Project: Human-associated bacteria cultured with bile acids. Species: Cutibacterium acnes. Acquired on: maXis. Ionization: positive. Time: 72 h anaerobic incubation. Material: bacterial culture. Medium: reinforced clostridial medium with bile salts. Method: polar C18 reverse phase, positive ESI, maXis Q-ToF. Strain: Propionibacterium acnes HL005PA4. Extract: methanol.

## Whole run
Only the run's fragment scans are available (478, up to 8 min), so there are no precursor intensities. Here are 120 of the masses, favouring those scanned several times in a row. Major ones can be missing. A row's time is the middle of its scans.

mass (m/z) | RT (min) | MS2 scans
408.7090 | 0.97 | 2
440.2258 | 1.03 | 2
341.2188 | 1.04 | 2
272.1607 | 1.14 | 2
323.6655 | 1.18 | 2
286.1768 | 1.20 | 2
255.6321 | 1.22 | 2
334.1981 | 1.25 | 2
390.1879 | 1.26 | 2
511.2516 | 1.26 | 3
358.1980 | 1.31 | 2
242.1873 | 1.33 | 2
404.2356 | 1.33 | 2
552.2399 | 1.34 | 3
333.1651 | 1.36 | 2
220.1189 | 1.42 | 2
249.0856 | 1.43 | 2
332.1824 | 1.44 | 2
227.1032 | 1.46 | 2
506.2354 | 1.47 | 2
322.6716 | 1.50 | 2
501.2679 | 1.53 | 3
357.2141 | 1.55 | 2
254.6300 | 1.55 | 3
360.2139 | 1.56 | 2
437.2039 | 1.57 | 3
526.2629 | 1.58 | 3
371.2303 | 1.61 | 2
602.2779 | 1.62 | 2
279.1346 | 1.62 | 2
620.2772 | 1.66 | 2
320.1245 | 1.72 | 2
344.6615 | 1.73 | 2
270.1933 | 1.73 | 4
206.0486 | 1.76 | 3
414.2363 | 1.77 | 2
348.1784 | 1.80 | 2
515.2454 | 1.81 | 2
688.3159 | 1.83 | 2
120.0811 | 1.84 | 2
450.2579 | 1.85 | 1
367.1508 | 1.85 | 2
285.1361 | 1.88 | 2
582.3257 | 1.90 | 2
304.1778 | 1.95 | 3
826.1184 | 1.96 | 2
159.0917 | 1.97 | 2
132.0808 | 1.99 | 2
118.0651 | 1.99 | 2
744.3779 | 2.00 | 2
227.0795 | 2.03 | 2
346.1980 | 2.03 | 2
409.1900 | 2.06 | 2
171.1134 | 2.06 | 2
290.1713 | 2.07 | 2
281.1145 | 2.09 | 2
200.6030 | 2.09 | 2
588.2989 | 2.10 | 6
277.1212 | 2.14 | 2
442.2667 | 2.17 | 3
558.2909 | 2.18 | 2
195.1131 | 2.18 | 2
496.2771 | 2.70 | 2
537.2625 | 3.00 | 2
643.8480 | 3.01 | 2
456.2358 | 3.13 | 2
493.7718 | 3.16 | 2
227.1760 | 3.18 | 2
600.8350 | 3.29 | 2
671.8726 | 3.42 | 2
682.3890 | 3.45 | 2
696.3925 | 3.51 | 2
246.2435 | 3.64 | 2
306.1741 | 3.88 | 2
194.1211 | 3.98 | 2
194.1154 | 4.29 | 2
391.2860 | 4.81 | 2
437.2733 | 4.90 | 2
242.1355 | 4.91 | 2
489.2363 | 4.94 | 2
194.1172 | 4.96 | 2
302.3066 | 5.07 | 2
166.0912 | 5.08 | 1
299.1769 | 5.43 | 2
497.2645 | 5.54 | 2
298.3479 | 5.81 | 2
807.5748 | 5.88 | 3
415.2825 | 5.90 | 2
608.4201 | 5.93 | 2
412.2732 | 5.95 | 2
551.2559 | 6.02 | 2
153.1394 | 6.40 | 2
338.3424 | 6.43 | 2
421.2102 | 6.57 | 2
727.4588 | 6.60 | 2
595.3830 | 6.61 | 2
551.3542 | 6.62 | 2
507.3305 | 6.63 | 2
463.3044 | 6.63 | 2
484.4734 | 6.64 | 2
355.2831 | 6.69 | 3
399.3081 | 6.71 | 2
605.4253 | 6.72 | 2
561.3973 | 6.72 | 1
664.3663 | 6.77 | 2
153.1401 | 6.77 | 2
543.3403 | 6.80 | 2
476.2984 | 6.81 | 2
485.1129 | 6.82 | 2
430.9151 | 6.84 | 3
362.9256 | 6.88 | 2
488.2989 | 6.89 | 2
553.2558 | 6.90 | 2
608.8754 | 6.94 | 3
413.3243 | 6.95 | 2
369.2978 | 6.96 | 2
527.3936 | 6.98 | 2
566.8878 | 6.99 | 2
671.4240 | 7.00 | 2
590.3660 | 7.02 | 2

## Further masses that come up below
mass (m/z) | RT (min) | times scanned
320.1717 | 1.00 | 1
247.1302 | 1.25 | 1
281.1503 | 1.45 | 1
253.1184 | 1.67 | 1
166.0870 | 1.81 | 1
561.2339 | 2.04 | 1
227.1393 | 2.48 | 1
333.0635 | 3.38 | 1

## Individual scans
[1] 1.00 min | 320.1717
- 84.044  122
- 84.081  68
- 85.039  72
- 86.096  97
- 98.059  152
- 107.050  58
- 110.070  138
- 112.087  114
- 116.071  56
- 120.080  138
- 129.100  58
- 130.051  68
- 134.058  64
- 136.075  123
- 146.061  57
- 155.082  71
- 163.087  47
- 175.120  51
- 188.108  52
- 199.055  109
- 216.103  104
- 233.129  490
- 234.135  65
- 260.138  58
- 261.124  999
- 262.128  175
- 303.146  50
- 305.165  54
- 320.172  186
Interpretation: [M+H]+ of C15H21N5O3; a weak lead is N=C(N)NCCCC1NC(=O)C(Cc2ccc(O)cc2)NC1=O or something close to it. Estimated probability 0.67.
Assigned peaks:
- 84.044 C4H6NO+
- 84.081 C5H10N+
- 85.039 C3H5N2O+
- 86.096 C5H12N+
- 98.059 C5H8NO+
- 112.087 C5H10N3+
- 116.071 C5H10NO2+
- 120.080 C8H10N+
- 130.051 C5H8NO3+
- 136.075 C8H10NO+
- 146.061 C9H8NO+
- 155.082 C7H11N2O2+
- 163.087 C9H11N2O+
- 188.108 C12H14NO+
- 216.103 C13H14NO2+
- 233.129 C13H17N2O2+ (C2H5N3O lost)
- 260.138 C14H18N3O2+ (CH4N2O lost)
- 261.124 C14H17N2O3+ (CH5N3 lost)
- 303.146 C15H19N4O3+ (NH3 lost)
- 320.172 C15H22N5O3+ precursor

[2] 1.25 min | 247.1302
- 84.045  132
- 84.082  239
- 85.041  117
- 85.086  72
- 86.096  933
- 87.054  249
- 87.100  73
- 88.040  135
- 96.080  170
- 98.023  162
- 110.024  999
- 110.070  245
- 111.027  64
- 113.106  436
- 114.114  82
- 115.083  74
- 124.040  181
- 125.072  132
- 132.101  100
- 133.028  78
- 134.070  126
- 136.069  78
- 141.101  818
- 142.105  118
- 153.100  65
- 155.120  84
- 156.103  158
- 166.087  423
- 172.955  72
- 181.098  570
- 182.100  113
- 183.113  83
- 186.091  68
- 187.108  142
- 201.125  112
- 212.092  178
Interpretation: [M+H]+ of C10H18N2O5; a weak lead is aspartylleucine, CC(C)CC(NC(=O)C(N)CC(=O)O)C(=O)O or something close to it. Estimated probability 0.58. Likely class: Carboxylic acids and derivatives.
Assigned peaks:
- 84.045 C4H6NO+
- 86.096 C5H12N+
- 87.054 C3H7N2O+
- 88.040 C3H6NO2+
- 96.080 C6H10N+
- 98.023 C4H4NO2+
- 110.024 C5H4NO2+
- 113.106 C6H13N2+
- 133.028 C8H5O2+
- 141.101 C7H13N2O+
- 156.103 C8H14NO2+ (C2H5NO3 lost)
- 181.098 C9H13N2O2+
- 183.113 C9H15N2O2+ (CH2O2 + H2O lost)
- 187.108 C8H15N2O3+ (C2H4O2 lost)
- 212.092 C10H14NO4+ (H2O + NH3 lost)

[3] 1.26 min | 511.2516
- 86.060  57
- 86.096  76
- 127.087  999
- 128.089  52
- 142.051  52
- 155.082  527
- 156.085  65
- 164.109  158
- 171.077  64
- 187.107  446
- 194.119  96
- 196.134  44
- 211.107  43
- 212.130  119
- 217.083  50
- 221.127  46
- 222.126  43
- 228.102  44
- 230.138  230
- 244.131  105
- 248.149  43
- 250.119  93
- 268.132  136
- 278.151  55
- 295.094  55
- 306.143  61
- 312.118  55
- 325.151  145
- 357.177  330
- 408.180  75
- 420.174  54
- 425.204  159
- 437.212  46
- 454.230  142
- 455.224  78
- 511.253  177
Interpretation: [M+H]+ of C22H34N6O8; a weak lead is CC(NC(=O)C1CCCN1C(=O)CNC(=O)C1CC(O)CN1C(=O)C1CCCN1C(=O)CN)C(=O)O or something close to it. Estimated probability 0.69. Likely class: Polypeptides.
Assigned peaks:
- 86.060 C4H8NO+
- 86.096 C5H12N+
- 127.087 C6H11N2O+
- 142.051 C6H8NO3+
- 155.082 C7H11N2O2+
- 171.077 C7H11N2O3+
- 187.107 C8H15N2O3+
- 194.119 C11H16NO2+
- 196.134 C11H18NO2+
- 211.107 C10H15N2O3+
- 212.130 C14H16N2+•
- 228.102 C14H14NO2+
- 230.138 C11H20NO4+
- 250.119 C12H16N3O3+
- 278.151 C14H20N3O3+
- 295.094 C13H15N2O6+
- 312.118 C13H18N3O6+
- 325.151 C14H21N4O5+
- 357.177 C15H25N4O6+
- 425.204 C19H29N4O7+ (C3H6N2O lost)
- 437.212 C19H29N6O6+ (C3H6O2 lost)
- 454.230 C20H32N5O7+ (C2H3NO lost)
- 455.224 C19H31N6O7+ (C3H4O lost)
- 511.253 C22H35N6O8+ precursor

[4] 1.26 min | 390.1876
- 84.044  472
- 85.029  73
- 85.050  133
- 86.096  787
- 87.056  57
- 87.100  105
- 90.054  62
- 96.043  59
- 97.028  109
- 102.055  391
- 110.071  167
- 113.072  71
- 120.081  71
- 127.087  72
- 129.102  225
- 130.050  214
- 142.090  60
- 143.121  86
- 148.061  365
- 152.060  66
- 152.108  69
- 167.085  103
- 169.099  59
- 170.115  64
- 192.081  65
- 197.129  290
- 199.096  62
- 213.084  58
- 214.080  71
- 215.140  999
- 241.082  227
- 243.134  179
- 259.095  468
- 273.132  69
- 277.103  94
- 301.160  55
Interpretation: [M+H]+ of C16H27N3O8; a weak lead is Leu-Glu-Glu, CC(C)CC(N)C(=O)NC(CCC(=O)O)C(=O)NC(CCC(=O)O)C(=O)O or something close to it. Estimated probability 0.52. Likely class: Polypeptides.
Assigned peaks:
- 84.044 C4H6NO+
- 85.029 C4H5O2+
- 86.096 C5H12N+
- 87.056 C3H7N2O+
- 90.054 C3H8NO2+
- 97.028 C5H5O2+
- 102.055 C4H8NO2+
- 110.071 C5H8N3+
- 113.072 C5H9N2O+
- 120.081 C8H10N+
- 127.087 C6H11N2O+
- 129.102 C6H13N2O+
- 130.050 C5H8NO3+
- 148.061 C5H10NO4+
- 152.108 C9H14NO+
- 167.085 C13H11+
- 192.081 C14H10N+
- 197.129 C10H17N2O2+
- 199.096 C10H15O4+
- 215.140 C13H17N3+•
- 241.082 C10H13N2O5+
- 243.134 C11H19N2O4+
- 259.095 C13H13N3O3+•
- 277.103 C10H17N2O7+
- 301.160 C10H25N2O8+ (C6H3N lost)
Chance of each structure for C16H27N3O8 [M+H]+:
- Leu-Glu-Glu, CC(C)CC(N)C(=O)NC(CCC(=O)O)C(=O)NC(CCC(=O)O)C(=O)O (40%)
- Ile-Glu-Glu, CCC(C)C(N)C(=O)NC(CCC(=O)O)C(=O)NC(CCC(=O)O)C(=O)O (6%)
- not listed (54%)

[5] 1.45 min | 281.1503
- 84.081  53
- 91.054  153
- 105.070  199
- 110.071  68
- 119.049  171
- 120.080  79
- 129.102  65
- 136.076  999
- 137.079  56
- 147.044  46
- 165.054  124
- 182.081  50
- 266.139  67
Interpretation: [M+H]+ of C14H20N2O4; a weak lead is Tyrosyl-Valine, CC(C)C(NC(=O)C(N)Cc1ccc(O)cc1)C(=O)O or something close to it. Estimated probability 0.51. Likely class: Carboxylic acids and derivatives.
Assigned peaks:
- 84.081 C5H10N+
- 91.054 C7H7+
- 105.070 C8H9+
- 119.049 C8H7O+
- 120.080 C8H10N+
- 129.102 C6H13N2O+
- 136.076 C8H10NO+
- 147.044 C9H7O2+
- 165.054 C9H9O3+
- 182.081 C9H12NO3+ (C5H9NO lost)

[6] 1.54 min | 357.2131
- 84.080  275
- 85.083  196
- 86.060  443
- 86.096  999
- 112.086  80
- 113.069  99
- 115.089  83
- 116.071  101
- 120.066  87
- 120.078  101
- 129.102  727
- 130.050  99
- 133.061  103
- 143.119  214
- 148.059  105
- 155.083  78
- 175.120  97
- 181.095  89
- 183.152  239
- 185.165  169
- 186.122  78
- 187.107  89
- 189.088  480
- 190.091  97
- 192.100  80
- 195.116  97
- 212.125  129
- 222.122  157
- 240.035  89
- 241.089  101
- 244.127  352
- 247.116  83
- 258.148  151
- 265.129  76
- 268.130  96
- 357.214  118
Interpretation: [M+H]+ of C16H28N4O5; a weak lead is Ile-Pro-Gln, CCC(C)C(N)C(=O)N1CCCC1C(=O)NC(CCC(N)=O)C(=O)O or something close to it. A better scan would help confirm this. Estimated probability 0.52.
Assigned peaks:
- 84.080 C5H10N+
- 86.060 C4H8NO+
- 86.096 C5H12N+
- 112.086 C5H10N3+
- 116.071 C5H10NO2+
- 120.066 C4H10NO3+
- 129.102 C6H13N2O+
- 130.050 C5H8NO3+
- 133.061 C4H9N2O3+
- 143.119 C7H15N2O+
- 185.165 C10H21N2O+
- 187.107 C8H15N2O3+
- 189.088 C7H13N2O4+
- 212.125 C6H18N3O5+
- 258.148 C14H18N4O+•
- 268.130 C12H18N3O4+ (C4H11NO lost)
- 357.214 C16H29N4O5+ precursor
Chance of each structure for C16H28N4O5 [M+H]+:
- Ile-Pro-Gln, CCC(C)C(N)C(=O)N1CCCC1C(=O)NC(CCC(N)=O)C(=O)O (35%)
- Leu-Pro-Gln, CC(C)CC(N)C(=O)N1CCCC1C(=O)NC(CCC(N)=O)C(=O)O (18%)
- not listed (47%)

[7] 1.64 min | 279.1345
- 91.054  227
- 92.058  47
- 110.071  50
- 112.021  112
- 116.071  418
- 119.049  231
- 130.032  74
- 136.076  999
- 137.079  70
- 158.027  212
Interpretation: Formula C14H18N2O4, ion [M+H]+. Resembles tyrosyl-proline (NC(Cc1ccc(O)cc1)C(=O)N1CCCC1C(=O)O) but not peak for peak; possibly an isomer. Compound class: Organic acids and derivatives / Carboxylic acids and derivatives.
Assigned peaks:
- 91.054 C7H7+
- 116.071 C5H10NO2+
- 119.049 C8H7O+
- 136.076 C8H10NO+

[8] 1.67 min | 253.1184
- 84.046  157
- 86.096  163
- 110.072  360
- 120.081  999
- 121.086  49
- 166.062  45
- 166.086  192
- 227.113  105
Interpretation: Likely Ser-phe, NC(CO)C(=O)NC(Cc1ccccc1)C(=O)O or a close isomer (C12H16N2O4, [M+H]+). Estimated probability 0.70. Likely class: Carboxylic acids and derivatives.
Assigned peaks:
- 86.096 C5H12N+
- 120.081 C8H10N+
- 166.086 C9H12NO2+ (C3H5NO2 lost)
Chance of each structure for C12H16N2O4 [M+H]+:
- Ser-phe, NC(CO)C(=O)NC(Cc1ccccc1)C(=O)O (27%)
- H-Phe-Ser-OH, NC(Cc1ccccc1)C(=O)NC(CO)C(=O)O (5%)
- not listed (68%)

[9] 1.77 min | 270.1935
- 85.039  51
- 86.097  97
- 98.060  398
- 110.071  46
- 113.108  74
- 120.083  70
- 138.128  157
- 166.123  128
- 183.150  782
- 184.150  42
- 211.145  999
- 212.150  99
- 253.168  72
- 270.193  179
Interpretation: Likely formula C12H23N5O2 ([M+H]+, ion C12H24N5O2+). Estimated probability 0.95. Likely class: Carboxylic acids and derivatives.
Assigned peaks:
- 85.039 C3H5N2O+
- 86.097 C5H12N+
- 98.060 C5H8NO+
- 110.071 C5H8N3+
- 138.128 C9H16N+
- 166.123 C10H16NO+
- 211.145 C11H19N2O2+ (CH5N3 lost)
- 270.193 C12H24N5O2+ precursor
Chance of each structure for C12H23N5O2 [M+H]+:
- cyclo(L-Leu-Arg), CC(C)CC1NC(=O)C(CCCNC(=N)N)NC1=O (44%)
- CCC(C)C1NC(=O)C(CCCNC(=N)N)NC1=O (in silico) (7%)
- not listed (49%)

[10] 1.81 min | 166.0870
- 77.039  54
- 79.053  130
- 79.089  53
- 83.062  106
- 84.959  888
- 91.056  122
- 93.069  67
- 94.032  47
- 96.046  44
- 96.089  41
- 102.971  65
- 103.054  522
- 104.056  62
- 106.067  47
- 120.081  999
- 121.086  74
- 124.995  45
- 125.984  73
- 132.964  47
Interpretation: [M+H]+ of C9H11NO2, probably Phenylalanine, NC(Cc1ccccc1)C(=O)O. A better scan would help confirm this. Estimated probability 0.78.
Assigned peaks:
- 77.039 C6H5+ phenyl
- 93.069 C7H9+ (C2H3NO2 lost)
- 103.054 C8H7+ (CH5NO2 lost)
- 120.081 C8H10N+ phenylalanine immonium
Chance of each structure for C9H11NO2 [M+H]+:
- Phenylalanine, NC(Cc1ccccc1)C(=O)O (78%)
- not listed (22%)

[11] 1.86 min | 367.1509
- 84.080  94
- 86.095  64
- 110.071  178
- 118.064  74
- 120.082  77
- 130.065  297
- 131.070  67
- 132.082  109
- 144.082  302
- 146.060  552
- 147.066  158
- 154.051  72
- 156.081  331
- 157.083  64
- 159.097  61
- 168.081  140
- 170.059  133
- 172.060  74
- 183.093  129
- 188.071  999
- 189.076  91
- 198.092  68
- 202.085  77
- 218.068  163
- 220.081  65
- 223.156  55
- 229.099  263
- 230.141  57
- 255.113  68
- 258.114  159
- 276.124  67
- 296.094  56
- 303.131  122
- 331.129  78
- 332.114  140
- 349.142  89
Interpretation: [M+H]+ of C17H22N2O7. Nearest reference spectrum 1-beta-D-Glucopyranosyl-L-tryptophan, NC(Cc1cn(C2OC(CO)C(O)C(O)C2O)c2ccccc12)C(=O)O; the fit is partial, so an isomer is as likely. Belongs to Nucleosides, nucleotides, and analogues / Nucleoside and nucleotide analogues.
Assigned peaks:
- 130.065 C9H8N+
- 146.060 C9H8NO+
- 156.081 C11H10N+
- 168.081 C12H10N+
- 170.059 C11H8NO+
- 172.060 C7H10NO4+
- 188.071 C11H10NO2+
- 198.092 C13H12NO+
- 218.068 C11H10N2O3+•
- 220.081 C8H14NO6+
- 258.114 C15H16NO3+
- 276.124 C15H18NO4+ (C2H5NO3 lost)
- 303.131 C13H21NO7+•
- 332.114 C17H18NO6+ (H2O + NH3 lost)

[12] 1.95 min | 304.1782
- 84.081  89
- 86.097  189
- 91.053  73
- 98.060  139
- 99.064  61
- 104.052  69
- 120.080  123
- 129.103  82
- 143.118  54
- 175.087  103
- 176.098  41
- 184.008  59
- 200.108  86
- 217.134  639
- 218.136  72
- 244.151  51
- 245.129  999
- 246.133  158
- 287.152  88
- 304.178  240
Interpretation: Likely N=C(N)NCCCC1NC(=O)C(Cc2ccccc2)NC1=O or a close isomer (C15H21N5O2, [M+H]+). Estimated probability 0.76. Likely class: Carboxylic acids and derivatives.
Assigned peaks:
- 84.081 C5H10N+
- 86.097 C5H12N+
- 98.060 C5H8NO+
- 120.080 C8H10N+
- 129.103 C6H13N2O+
- 143.118 C7H15N2O+
- 175.087 C10H11N2O+
- 217.134 C13H17N2O+ (C2H5N3O lost)
- 245.129 C14H17N2O2+ (CH5N3 lost)
- 304.178 C15H22N5O2+ precursor

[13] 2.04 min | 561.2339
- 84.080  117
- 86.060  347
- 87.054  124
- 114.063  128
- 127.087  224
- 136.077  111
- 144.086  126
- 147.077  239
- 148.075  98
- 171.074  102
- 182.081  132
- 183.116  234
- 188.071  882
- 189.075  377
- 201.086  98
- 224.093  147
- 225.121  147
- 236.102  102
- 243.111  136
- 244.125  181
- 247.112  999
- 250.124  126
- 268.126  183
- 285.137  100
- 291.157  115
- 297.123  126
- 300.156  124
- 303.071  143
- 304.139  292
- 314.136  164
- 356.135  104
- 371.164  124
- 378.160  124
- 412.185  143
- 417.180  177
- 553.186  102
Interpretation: [M+NH4]+ of C23H34N3O10P; a weak lead is phosphoramidon, CC(C)CC(NP(=O)(O)OC1OC(C)C(O)C(O)C1O)C(=O)NC(Cc1c[nH]c2ccccc12)C(=O)O or something close to it. A better scan would help confirm this. Estimated probability 0.51.
Assigned peaks:
- 84.080 C5H10N+
- 86.060 C4H8NO+
- 87.054 C3H7N2O+
- 127.087 C6H11N2O+
- 147.077 C5H11N2O3+
- 182.081 C9H12NO3+
- 183.116 C14H15+
- 188.071 C11H10NO2+
- 201.086 C8H13N2O4+
- 224.093 C11H14NO4+
- 236.102 C11H14N3O3+
- 243.111 C7H20N2O5P+
- 250.124 C17H16NO+
- 291.157 C11H24N4O3P+
- 304.139 C13H22NO7+
- 417.180 C18H30N2O7P+

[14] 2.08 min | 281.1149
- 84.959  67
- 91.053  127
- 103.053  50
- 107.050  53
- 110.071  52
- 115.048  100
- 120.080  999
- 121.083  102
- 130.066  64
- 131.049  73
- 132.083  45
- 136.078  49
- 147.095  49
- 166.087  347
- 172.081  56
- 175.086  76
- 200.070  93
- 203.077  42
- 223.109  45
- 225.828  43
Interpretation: Asp-Phe, NC(CC(=O)O)C(=O)NC(Cc1ccccc1)C(=O)O or a close isomer (C13H16N2O5, [M+H]+). Estimated probability 0.92. Likely class: Carboxylic acids and derivatives.
Assigned peaks:
- 107.050 C7H7O+
- 120.080 C8H10N+
- 130.066 C9H8N+
- 131.049 C9H7O+
- 166.087 C9H12NO2+
- 175.086 C10H11N2O+
- 200.070 C12H10NO2+
- 223.109 C11H15N2O3+ (C2H2O2 lost)

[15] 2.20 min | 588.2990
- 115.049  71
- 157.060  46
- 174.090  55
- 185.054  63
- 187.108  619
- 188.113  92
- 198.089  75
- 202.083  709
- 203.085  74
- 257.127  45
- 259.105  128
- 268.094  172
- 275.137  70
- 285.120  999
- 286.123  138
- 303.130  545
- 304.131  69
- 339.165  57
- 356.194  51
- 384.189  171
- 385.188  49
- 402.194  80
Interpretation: Likely formula C24H41N7O10 ([M+H]+, ion C24H42N7O10+). Estimated probability 0.96. Likely class: Carboxylic acids and derivatives.
Assigned peaks:
- 115.049 C4H7N2O2+
- 157.060 C6H9N2O3+
- 187.108 C8H15N2O3+
- 259.105 C9H15N4O5+
- 285.120 C11H17N4O5+
- 356.194 C15H26N5O5+
- 402.194 C11H28N7O9+

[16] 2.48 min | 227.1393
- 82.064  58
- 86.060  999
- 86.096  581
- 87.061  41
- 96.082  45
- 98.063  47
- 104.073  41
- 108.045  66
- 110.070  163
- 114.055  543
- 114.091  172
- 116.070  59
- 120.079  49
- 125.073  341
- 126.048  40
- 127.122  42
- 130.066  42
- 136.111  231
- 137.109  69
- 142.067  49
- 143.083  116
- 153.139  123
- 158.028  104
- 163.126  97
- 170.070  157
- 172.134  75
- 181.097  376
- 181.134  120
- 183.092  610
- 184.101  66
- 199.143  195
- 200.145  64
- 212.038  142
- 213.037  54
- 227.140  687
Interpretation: [M+H]+ of C11H18N2O3; a weak lead is cyclo(L-Leu-L-4-Hyp), CC(C)CC1NC(=O)C2CC(O)CN2C1=O or something close to it. A better scan would help confirm this. Estimated probability 0.52.
Assigned peaks:
- 82.064 C5H8N+
- 86.060 C4H8NO+
- 86.096 C5H12N+
- 108.045 C6H6NO+
- 114.055 C5H8NO2+
- 114.091 C6H12NO+
- 116.070 C5H10NO2+
- 127.122 C7H15N2+
- 130.066 C9H8N+
- 153.139 C9H17N2+ (C2H2O3 lost)
- 181.097 C9H13N2O2+ (C2H6O lost)
- 181.134 C10H17N2O+ (CH2O2 lost)
- 199.143 C10H19N2O2+ (CO lost)
- 227.140 C11H19N2O3+ precursor
Chance of each structure for C11H18N2O3 [M+H]+:
- cyclo(L-Leu-L-4-Hyp), CC(C)CC1NC(=O)C2CC(O)CN2C1=O (39%)
- cyclo(2-Hydroxy-Pro-Leu), CC(C)CC1NC(=O)C2(O)CCCN2C1=O (10%)
- CCC(C)C1NC(=O)C2CC(O)CN2C1=O (6%)
- not listed (45%)

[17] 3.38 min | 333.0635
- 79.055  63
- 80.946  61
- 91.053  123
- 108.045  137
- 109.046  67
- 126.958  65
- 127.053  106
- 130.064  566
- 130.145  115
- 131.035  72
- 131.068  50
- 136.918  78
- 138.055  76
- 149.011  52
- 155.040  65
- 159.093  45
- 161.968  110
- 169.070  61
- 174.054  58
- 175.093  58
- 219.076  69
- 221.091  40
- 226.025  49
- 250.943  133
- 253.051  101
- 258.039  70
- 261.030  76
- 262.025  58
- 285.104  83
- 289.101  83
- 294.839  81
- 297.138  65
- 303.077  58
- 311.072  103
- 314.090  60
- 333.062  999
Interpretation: Likely Sulfadimethoxine, COc1cc(NS(=O)(=O)c2ccc(N)cc2)nc(OC)n1 or a close isomer (C12H14N4O4S, [M+Na]+). Estimated probability 0.82. Likely class: Benzene and substituted derivatives. Another ion of the same compound would help confirm this.
Assigned peaks:
- 79.055 C6H7+
- 108.045 C6H6NO+
- 127.053 C10H7+
- 130.064 C9H8N+
- 138.055 C7H8NO2+
- 155.040 C7H9NOS+•
- 159.093 C10H11N2+
- 169.070 C4H10N4NaO2+
- 174.054 C10H8NO2+
- 219.076 C11H11N2O3+
- 226.025 C6H9N3NaO3S+
- 261.030 C10H10N2NaO3S+ (C2H4N2O lost)
- 262.025 C9H9N3NaO3S+ (C3H5NO lost)
- 333.062 C12H14N4NaO4S+ precursor

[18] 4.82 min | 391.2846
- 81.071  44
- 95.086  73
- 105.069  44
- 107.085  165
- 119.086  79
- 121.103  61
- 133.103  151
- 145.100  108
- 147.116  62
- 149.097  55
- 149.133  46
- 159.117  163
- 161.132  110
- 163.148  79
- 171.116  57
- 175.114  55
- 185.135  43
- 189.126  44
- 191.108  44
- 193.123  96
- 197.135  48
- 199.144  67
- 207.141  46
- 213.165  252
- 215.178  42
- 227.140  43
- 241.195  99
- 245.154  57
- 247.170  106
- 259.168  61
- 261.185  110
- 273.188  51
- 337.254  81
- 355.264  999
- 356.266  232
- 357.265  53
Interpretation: Neutral formula C24H40O5 ([M+H-H2O]+); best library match cholic acid, SMILES CC(CCC(=O)O)C1CCC2C3C(O)CC4CC(O)CCC4(C)C3CC(O)C12C. The isomer CC(CCC(=O)O)C1CCC2(O)C3C(O)CC4CC(O)CCC4(C)C3CCC12C fits about as well. Compound class: Steroids and steroid derivatives.
Assigned peaks:
- 95.086 C7H11+
- 105.069 C8H9+
- 107.085 C8H11+
- 119.086 C9H11+
- 145.100 C11H13+
- 147.116 C11H15+
- 149.133 C11H17+
- 159.117 C12H15+
- 161.132 C12H17+
- 171.116 C13H15+
- 193.123 C12H17O2+
- 213.165 C16H21+
- 241.195 C18H25+
- 245.154 C16H21O2+
- 247.170 C16H23O2+
- 259.168 C17H23O2+
- 261.185 C17H25O2+
- 337.254 C24H33O+ (3 H2O lost)
- 355.264 C24H35O2+ (2 H2O lost)

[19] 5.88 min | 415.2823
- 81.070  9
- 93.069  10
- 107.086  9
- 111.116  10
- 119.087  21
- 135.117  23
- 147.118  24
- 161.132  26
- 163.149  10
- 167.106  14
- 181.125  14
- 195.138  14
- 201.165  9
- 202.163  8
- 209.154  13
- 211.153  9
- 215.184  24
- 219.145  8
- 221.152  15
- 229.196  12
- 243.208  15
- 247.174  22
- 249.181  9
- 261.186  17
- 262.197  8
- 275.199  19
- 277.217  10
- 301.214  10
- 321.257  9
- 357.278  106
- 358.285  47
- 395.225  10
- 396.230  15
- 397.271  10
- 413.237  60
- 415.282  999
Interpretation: ChenoDeoxyCholic acid, CC(CCC(=O)O)C1CCC2C3C(O)CC4CC(O)CCC4(C)C3CCC12C or a close isomer (C24H40O4, [M+Na]+). Estimated probability 0.90. Likely class: Steroids and steroid derivatives.
Assigned peaks:
- 81.070 C6H9+
- 93.069 C7H9+
- 107.086 C8H11+
- 111.116 C8H15+
- 135.117 C10H15+
- 147.118 C11H15+
- 161.132 C12H17+
- 163.149 C12H19+
- 167.106 C10H15O2+
- 195.138 C12H19O2+
- 209.154 C13H21O2+
- 221.152 C12H22NaO2+
- 229.196 C17H25+
- 249.181 C14H26NaO2+
- 261.186 C17H25O2+
- 275.199 C16H28NaO2+
- 277.217 C18H29O2+
- 301.214 C18H30NaO2+
- 397.271 C24H38NaO3+ (H2O lost)
- 415.282 C24H40NaO4+ precursor

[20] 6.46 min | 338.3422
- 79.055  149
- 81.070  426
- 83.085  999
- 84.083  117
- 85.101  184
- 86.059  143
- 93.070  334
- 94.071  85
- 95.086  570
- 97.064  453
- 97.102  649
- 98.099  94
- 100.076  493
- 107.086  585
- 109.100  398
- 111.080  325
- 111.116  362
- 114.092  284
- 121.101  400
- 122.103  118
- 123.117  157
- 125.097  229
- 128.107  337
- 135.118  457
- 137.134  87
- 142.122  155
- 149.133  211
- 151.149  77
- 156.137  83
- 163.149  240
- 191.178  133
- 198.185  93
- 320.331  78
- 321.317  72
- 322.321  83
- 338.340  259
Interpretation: [M+H]+ of C22H43NO. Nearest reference: FA 22:1 amide; the fit is partial. Compound class: fatty acid amide.
Assigned peaks:
- 81.070 C6H9+
- 83.085 C6H11+
- 85.101 C6H13+
- 86.059 C4H8NO+
- 93.070 C7H9+
- 95.086 C7H11+
- 97.064 C6H9O+
- 97.102 C7H13+
- 100.076 C5H10NO+
- 107.086 C8H11+
- 109.100 C8H13+
- 111.080 C7H11O+
- 111.116 C8H15+
- 114.092 C6H12NO+
- 121.101 C9H13+
- 123.117 C9H15+
- 128.107 C7H14NO+
- 135.118 C10H15+
- 142.122 C8H16NO+
- 149.133 C11H17+
- 151.149 C11H19+
- 156.137 C9H18NO+
- 163.149 C12H19+
- 198.185 C12H24NO+
- 321.317 C22H41O+ (NH3 lost)
- 338.340 C22H44NO+ precursor

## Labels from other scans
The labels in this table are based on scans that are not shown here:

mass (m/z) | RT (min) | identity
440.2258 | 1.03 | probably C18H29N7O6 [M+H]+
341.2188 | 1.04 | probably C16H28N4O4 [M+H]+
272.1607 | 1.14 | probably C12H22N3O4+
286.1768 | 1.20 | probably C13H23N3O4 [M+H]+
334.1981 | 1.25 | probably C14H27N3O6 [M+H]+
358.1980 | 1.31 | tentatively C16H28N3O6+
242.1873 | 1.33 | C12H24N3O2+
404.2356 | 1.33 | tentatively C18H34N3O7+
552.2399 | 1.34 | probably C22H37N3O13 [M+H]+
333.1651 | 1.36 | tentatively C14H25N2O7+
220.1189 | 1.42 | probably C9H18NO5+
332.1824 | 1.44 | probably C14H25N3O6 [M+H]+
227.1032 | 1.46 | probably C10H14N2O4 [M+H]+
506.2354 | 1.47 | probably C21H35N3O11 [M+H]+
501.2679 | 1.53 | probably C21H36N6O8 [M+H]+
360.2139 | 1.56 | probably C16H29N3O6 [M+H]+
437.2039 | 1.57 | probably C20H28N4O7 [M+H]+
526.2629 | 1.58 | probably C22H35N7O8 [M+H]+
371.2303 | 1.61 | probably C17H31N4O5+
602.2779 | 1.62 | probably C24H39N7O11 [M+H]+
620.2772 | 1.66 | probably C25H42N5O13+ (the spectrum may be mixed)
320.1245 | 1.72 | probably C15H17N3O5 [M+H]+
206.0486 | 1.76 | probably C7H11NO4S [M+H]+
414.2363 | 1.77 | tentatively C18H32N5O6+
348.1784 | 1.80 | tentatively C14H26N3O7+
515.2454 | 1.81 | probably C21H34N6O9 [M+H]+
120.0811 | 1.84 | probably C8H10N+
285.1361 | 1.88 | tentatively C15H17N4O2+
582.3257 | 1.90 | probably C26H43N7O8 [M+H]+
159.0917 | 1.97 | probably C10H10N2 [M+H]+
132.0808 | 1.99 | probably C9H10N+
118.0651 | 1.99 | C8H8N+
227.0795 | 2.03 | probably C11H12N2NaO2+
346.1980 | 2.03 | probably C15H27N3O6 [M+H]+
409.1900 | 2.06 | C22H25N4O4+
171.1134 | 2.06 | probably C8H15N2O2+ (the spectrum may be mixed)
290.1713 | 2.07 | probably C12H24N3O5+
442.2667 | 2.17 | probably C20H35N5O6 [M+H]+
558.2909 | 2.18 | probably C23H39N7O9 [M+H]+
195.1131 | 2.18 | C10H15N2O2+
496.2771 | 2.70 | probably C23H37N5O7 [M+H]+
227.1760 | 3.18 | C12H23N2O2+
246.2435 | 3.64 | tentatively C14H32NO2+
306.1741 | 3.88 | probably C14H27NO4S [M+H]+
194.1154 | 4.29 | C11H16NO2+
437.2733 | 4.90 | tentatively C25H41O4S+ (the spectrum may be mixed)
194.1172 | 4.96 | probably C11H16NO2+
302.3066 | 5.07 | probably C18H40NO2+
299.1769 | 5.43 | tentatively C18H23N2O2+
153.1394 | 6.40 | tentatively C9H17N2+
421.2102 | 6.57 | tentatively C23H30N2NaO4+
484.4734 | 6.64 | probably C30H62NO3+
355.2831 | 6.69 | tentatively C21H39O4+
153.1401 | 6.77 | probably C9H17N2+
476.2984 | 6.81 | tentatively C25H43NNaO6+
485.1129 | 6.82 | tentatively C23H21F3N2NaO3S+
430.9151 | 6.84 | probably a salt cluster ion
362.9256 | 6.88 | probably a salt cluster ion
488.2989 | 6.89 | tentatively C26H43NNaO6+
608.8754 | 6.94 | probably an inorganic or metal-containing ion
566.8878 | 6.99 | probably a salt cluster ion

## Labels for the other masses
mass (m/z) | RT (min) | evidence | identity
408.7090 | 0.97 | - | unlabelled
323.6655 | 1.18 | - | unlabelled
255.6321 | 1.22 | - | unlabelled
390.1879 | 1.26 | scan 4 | tentatively Leu-Glu-Glu or an isomer, C16H27N3O8 [M+H]+
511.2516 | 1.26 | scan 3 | tentatively CC(NC(=O)C1CCCN1C(=O)CNC(=O)C1CC(O)CN1C(=O)C1CCCN1C(=O)CN)C(=O)O or an isomer, C22H34N6O8 [M+H]+
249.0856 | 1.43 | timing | probably [M+Na]+ of the molecule that gives 227.1032 (C10H14N2O4)
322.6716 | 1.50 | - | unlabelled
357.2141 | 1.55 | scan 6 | tentatively Ile-Pro-Gln or an isomer, C16H28N4O5 [M+H]+
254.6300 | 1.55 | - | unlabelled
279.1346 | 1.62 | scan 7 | tentatively tyrosyl-proline or an isomer, C14H18N2O4 [M+H]+
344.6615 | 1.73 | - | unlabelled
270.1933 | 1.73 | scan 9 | probably C12H23N5O2 [M+H]+
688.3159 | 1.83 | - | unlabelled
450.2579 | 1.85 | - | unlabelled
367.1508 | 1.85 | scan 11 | tentatively 1-beta-D-Glucopyranosyl-L-tryptophan or an isomer, C17H22N2O7 [M+H]+
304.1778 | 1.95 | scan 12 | likely N=C(N)NCCCC1NC(=O)C(Cc2ccccc2)NC1=O or an isomer, C15H21N5O2 [M+H]+
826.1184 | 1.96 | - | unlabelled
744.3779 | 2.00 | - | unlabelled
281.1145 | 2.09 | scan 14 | Asp-Phe or an isomer, C13H16N2O5 [M+H]+
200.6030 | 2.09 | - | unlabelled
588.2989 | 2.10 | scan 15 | probably C24H41N7O10 [M+H]+
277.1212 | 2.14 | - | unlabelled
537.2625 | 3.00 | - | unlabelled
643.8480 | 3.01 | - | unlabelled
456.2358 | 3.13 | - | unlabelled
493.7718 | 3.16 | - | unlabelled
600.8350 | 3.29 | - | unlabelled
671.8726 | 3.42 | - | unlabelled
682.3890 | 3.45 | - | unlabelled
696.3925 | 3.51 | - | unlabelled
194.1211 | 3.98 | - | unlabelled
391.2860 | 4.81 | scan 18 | putatively cholic acid or an isomer, C24H40O5 [M+H-H2O]+
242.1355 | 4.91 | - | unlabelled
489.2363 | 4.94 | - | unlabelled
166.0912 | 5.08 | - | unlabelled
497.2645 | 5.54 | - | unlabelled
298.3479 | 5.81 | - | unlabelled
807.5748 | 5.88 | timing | probably [2M+Na]+ of the molecule that gives 415.2825 (ChenoDeoxyCholic acid or an isomer)
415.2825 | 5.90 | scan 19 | ChenoDeoxyCholic acid or an isomer, C24H40O4 [M+Na]+
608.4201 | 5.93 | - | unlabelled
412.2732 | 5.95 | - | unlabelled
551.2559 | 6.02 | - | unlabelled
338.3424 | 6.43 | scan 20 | tentatively FA 22:1 amide or an isomer, C22H43NO [M+H]+, usually a lab contaminant
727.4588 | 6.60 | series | likely a PEG-type polymer or detergent, in a series 44.026 Da apart in neutral mass
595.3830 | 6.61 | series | likely a PEG-type polymer or detergent, in a series 44.026 Da apart in neutral mass
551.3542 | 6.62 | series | likely a PEG-type polymer or detergent, in a series 44.026 Da apart in neutral mass
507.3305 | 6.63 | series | likely a PEG-type polymer or detergent, in a series 44.026 Da apart in neutral mass
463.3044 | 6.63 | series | likely a PEG-type polymer or detergent, in a series 44.026 Da apart in neutral mass
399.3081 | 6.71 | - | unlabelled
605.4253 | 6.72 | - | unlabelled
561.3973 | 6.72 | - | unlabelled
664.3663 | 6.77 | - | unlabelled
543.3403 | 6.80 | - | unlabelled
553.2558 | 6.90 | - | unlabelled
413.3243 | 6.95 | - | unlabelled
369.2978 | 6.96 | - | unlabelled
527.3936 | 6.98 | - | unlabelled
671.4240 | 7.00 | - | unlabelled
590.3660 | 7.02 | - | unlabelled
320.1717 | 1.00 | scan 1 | tentatively N=C(N)NCCCC1NC(=O)C(Cc2ccc(O)cc2)NC1=O or an isomer, C15H21N5O3 [M+H]+
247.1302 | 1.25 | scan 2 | tentatively aspartylleucine or an isomer, C10H18N2O5 [M+H]+
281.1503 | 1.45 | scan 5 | tentatively Tyrosyl-Valine or an isomer, C14H20N2O4 [M+H]+
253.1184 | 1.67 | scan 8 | likely Ser-phe or an isomer, C12H16N2O4 [M+H]+
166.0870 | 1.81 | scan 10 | likely Phenylalanine, C9H11NO2 [M+H]+
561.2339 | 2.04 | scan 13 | tentatively phosphoramidon or an isomer, C23H34N3O10P [M+NH4]+
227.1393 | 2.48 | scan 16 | tentatively cyclo(L-Leu-L-4-Hyp) or an isomer, C11H18N2O3 [M+H]+
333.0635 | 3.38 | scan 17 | likely Sulfadimethoxine or an isomer, C12H14N4O4S [M+Na]+, often an added standard

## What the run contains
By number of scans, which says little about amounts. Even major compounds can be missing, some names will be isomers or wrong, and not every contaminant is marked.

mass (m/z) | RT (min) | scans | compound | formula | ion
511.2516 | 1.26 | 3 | tentatively CC(NC(=O)C1CCCN1C(=O)CNC(=O)C1CC(O)CN1C(=O)C1CCCN1C(=O)CN)C(=O)O or an isomer | C22H34N6O8 | [M+H]+
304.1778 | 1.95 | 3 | likely N=C(N)NCCCC1NC(=O)C(Cc2ccccc2)NC1=O or an isomer | C15H21N5O2 | [M+H]+
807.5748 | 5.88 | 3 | ChenoDeoxyCholic acid or an isomer | C24H40O4 | probably [2M+Na]+
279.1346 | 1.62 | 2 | tentatively tyrosyl-proline or an isomer | C14H18N2O4 | [M+H]+
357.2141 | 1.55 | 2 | tentatively Ile-Pro-Gln or an isomer | C16H28N4O5 | [M+H]+
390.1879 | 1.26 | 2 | tentatively Leu-Glu-Glu or an isomer | C16H27N3O8 | [M+H]+
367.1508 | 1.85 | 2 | tentatively 1-beta-D-Glucopyranosyl-L-tryptophan or an isomer | C17H22N2O7 | [M+H]+
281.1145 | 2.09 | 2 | Asp-Phe or an isomer | C13H16N2O5 | [M+H]+
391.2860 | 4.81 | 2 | putatively cholic acid or an isomer | C24H40O5 | [M+H-H2O]+
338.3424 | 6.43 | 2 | tentatively FA 22:1 amide or an isomer, usually a lab contaminant | C22H43NO | [M+H]+
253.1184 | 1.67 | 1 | likely Ser-phe or an isomer | C12H16N2O4 | [M+H]+
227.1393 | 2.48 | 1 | tentatively cyclo(L-Leu-L-4-Hyp) or an isomer | C11H18N2O3 | [M+H]+
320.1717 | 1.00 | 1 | tentatively N=C(N)NCCCC1NC(=O)C(Cc2ccc(O)cc2)NC1=O or an isomer | C15H21N5O3 | [M+H]+
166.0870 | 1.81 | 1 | likely Phenylalanine | C9H11NO2 | [M+H]+
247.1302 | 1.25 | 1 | tentatively aspartylleucine or an isomer | C10H18N2O5 | [M+H]+
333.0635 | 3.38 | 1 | likely Sulfadimethoxine or an isomer, often an added standard | C12H14N4O4S | [M+Na]+
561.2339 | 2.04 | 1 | tentatively phosphoramidon or an isomer | C23H34N3O10P | [M+NH4]+
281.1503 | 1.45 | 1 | tentatively Tyrosyl-Valine or an isomer | C14H20N2O4 | [M+H]+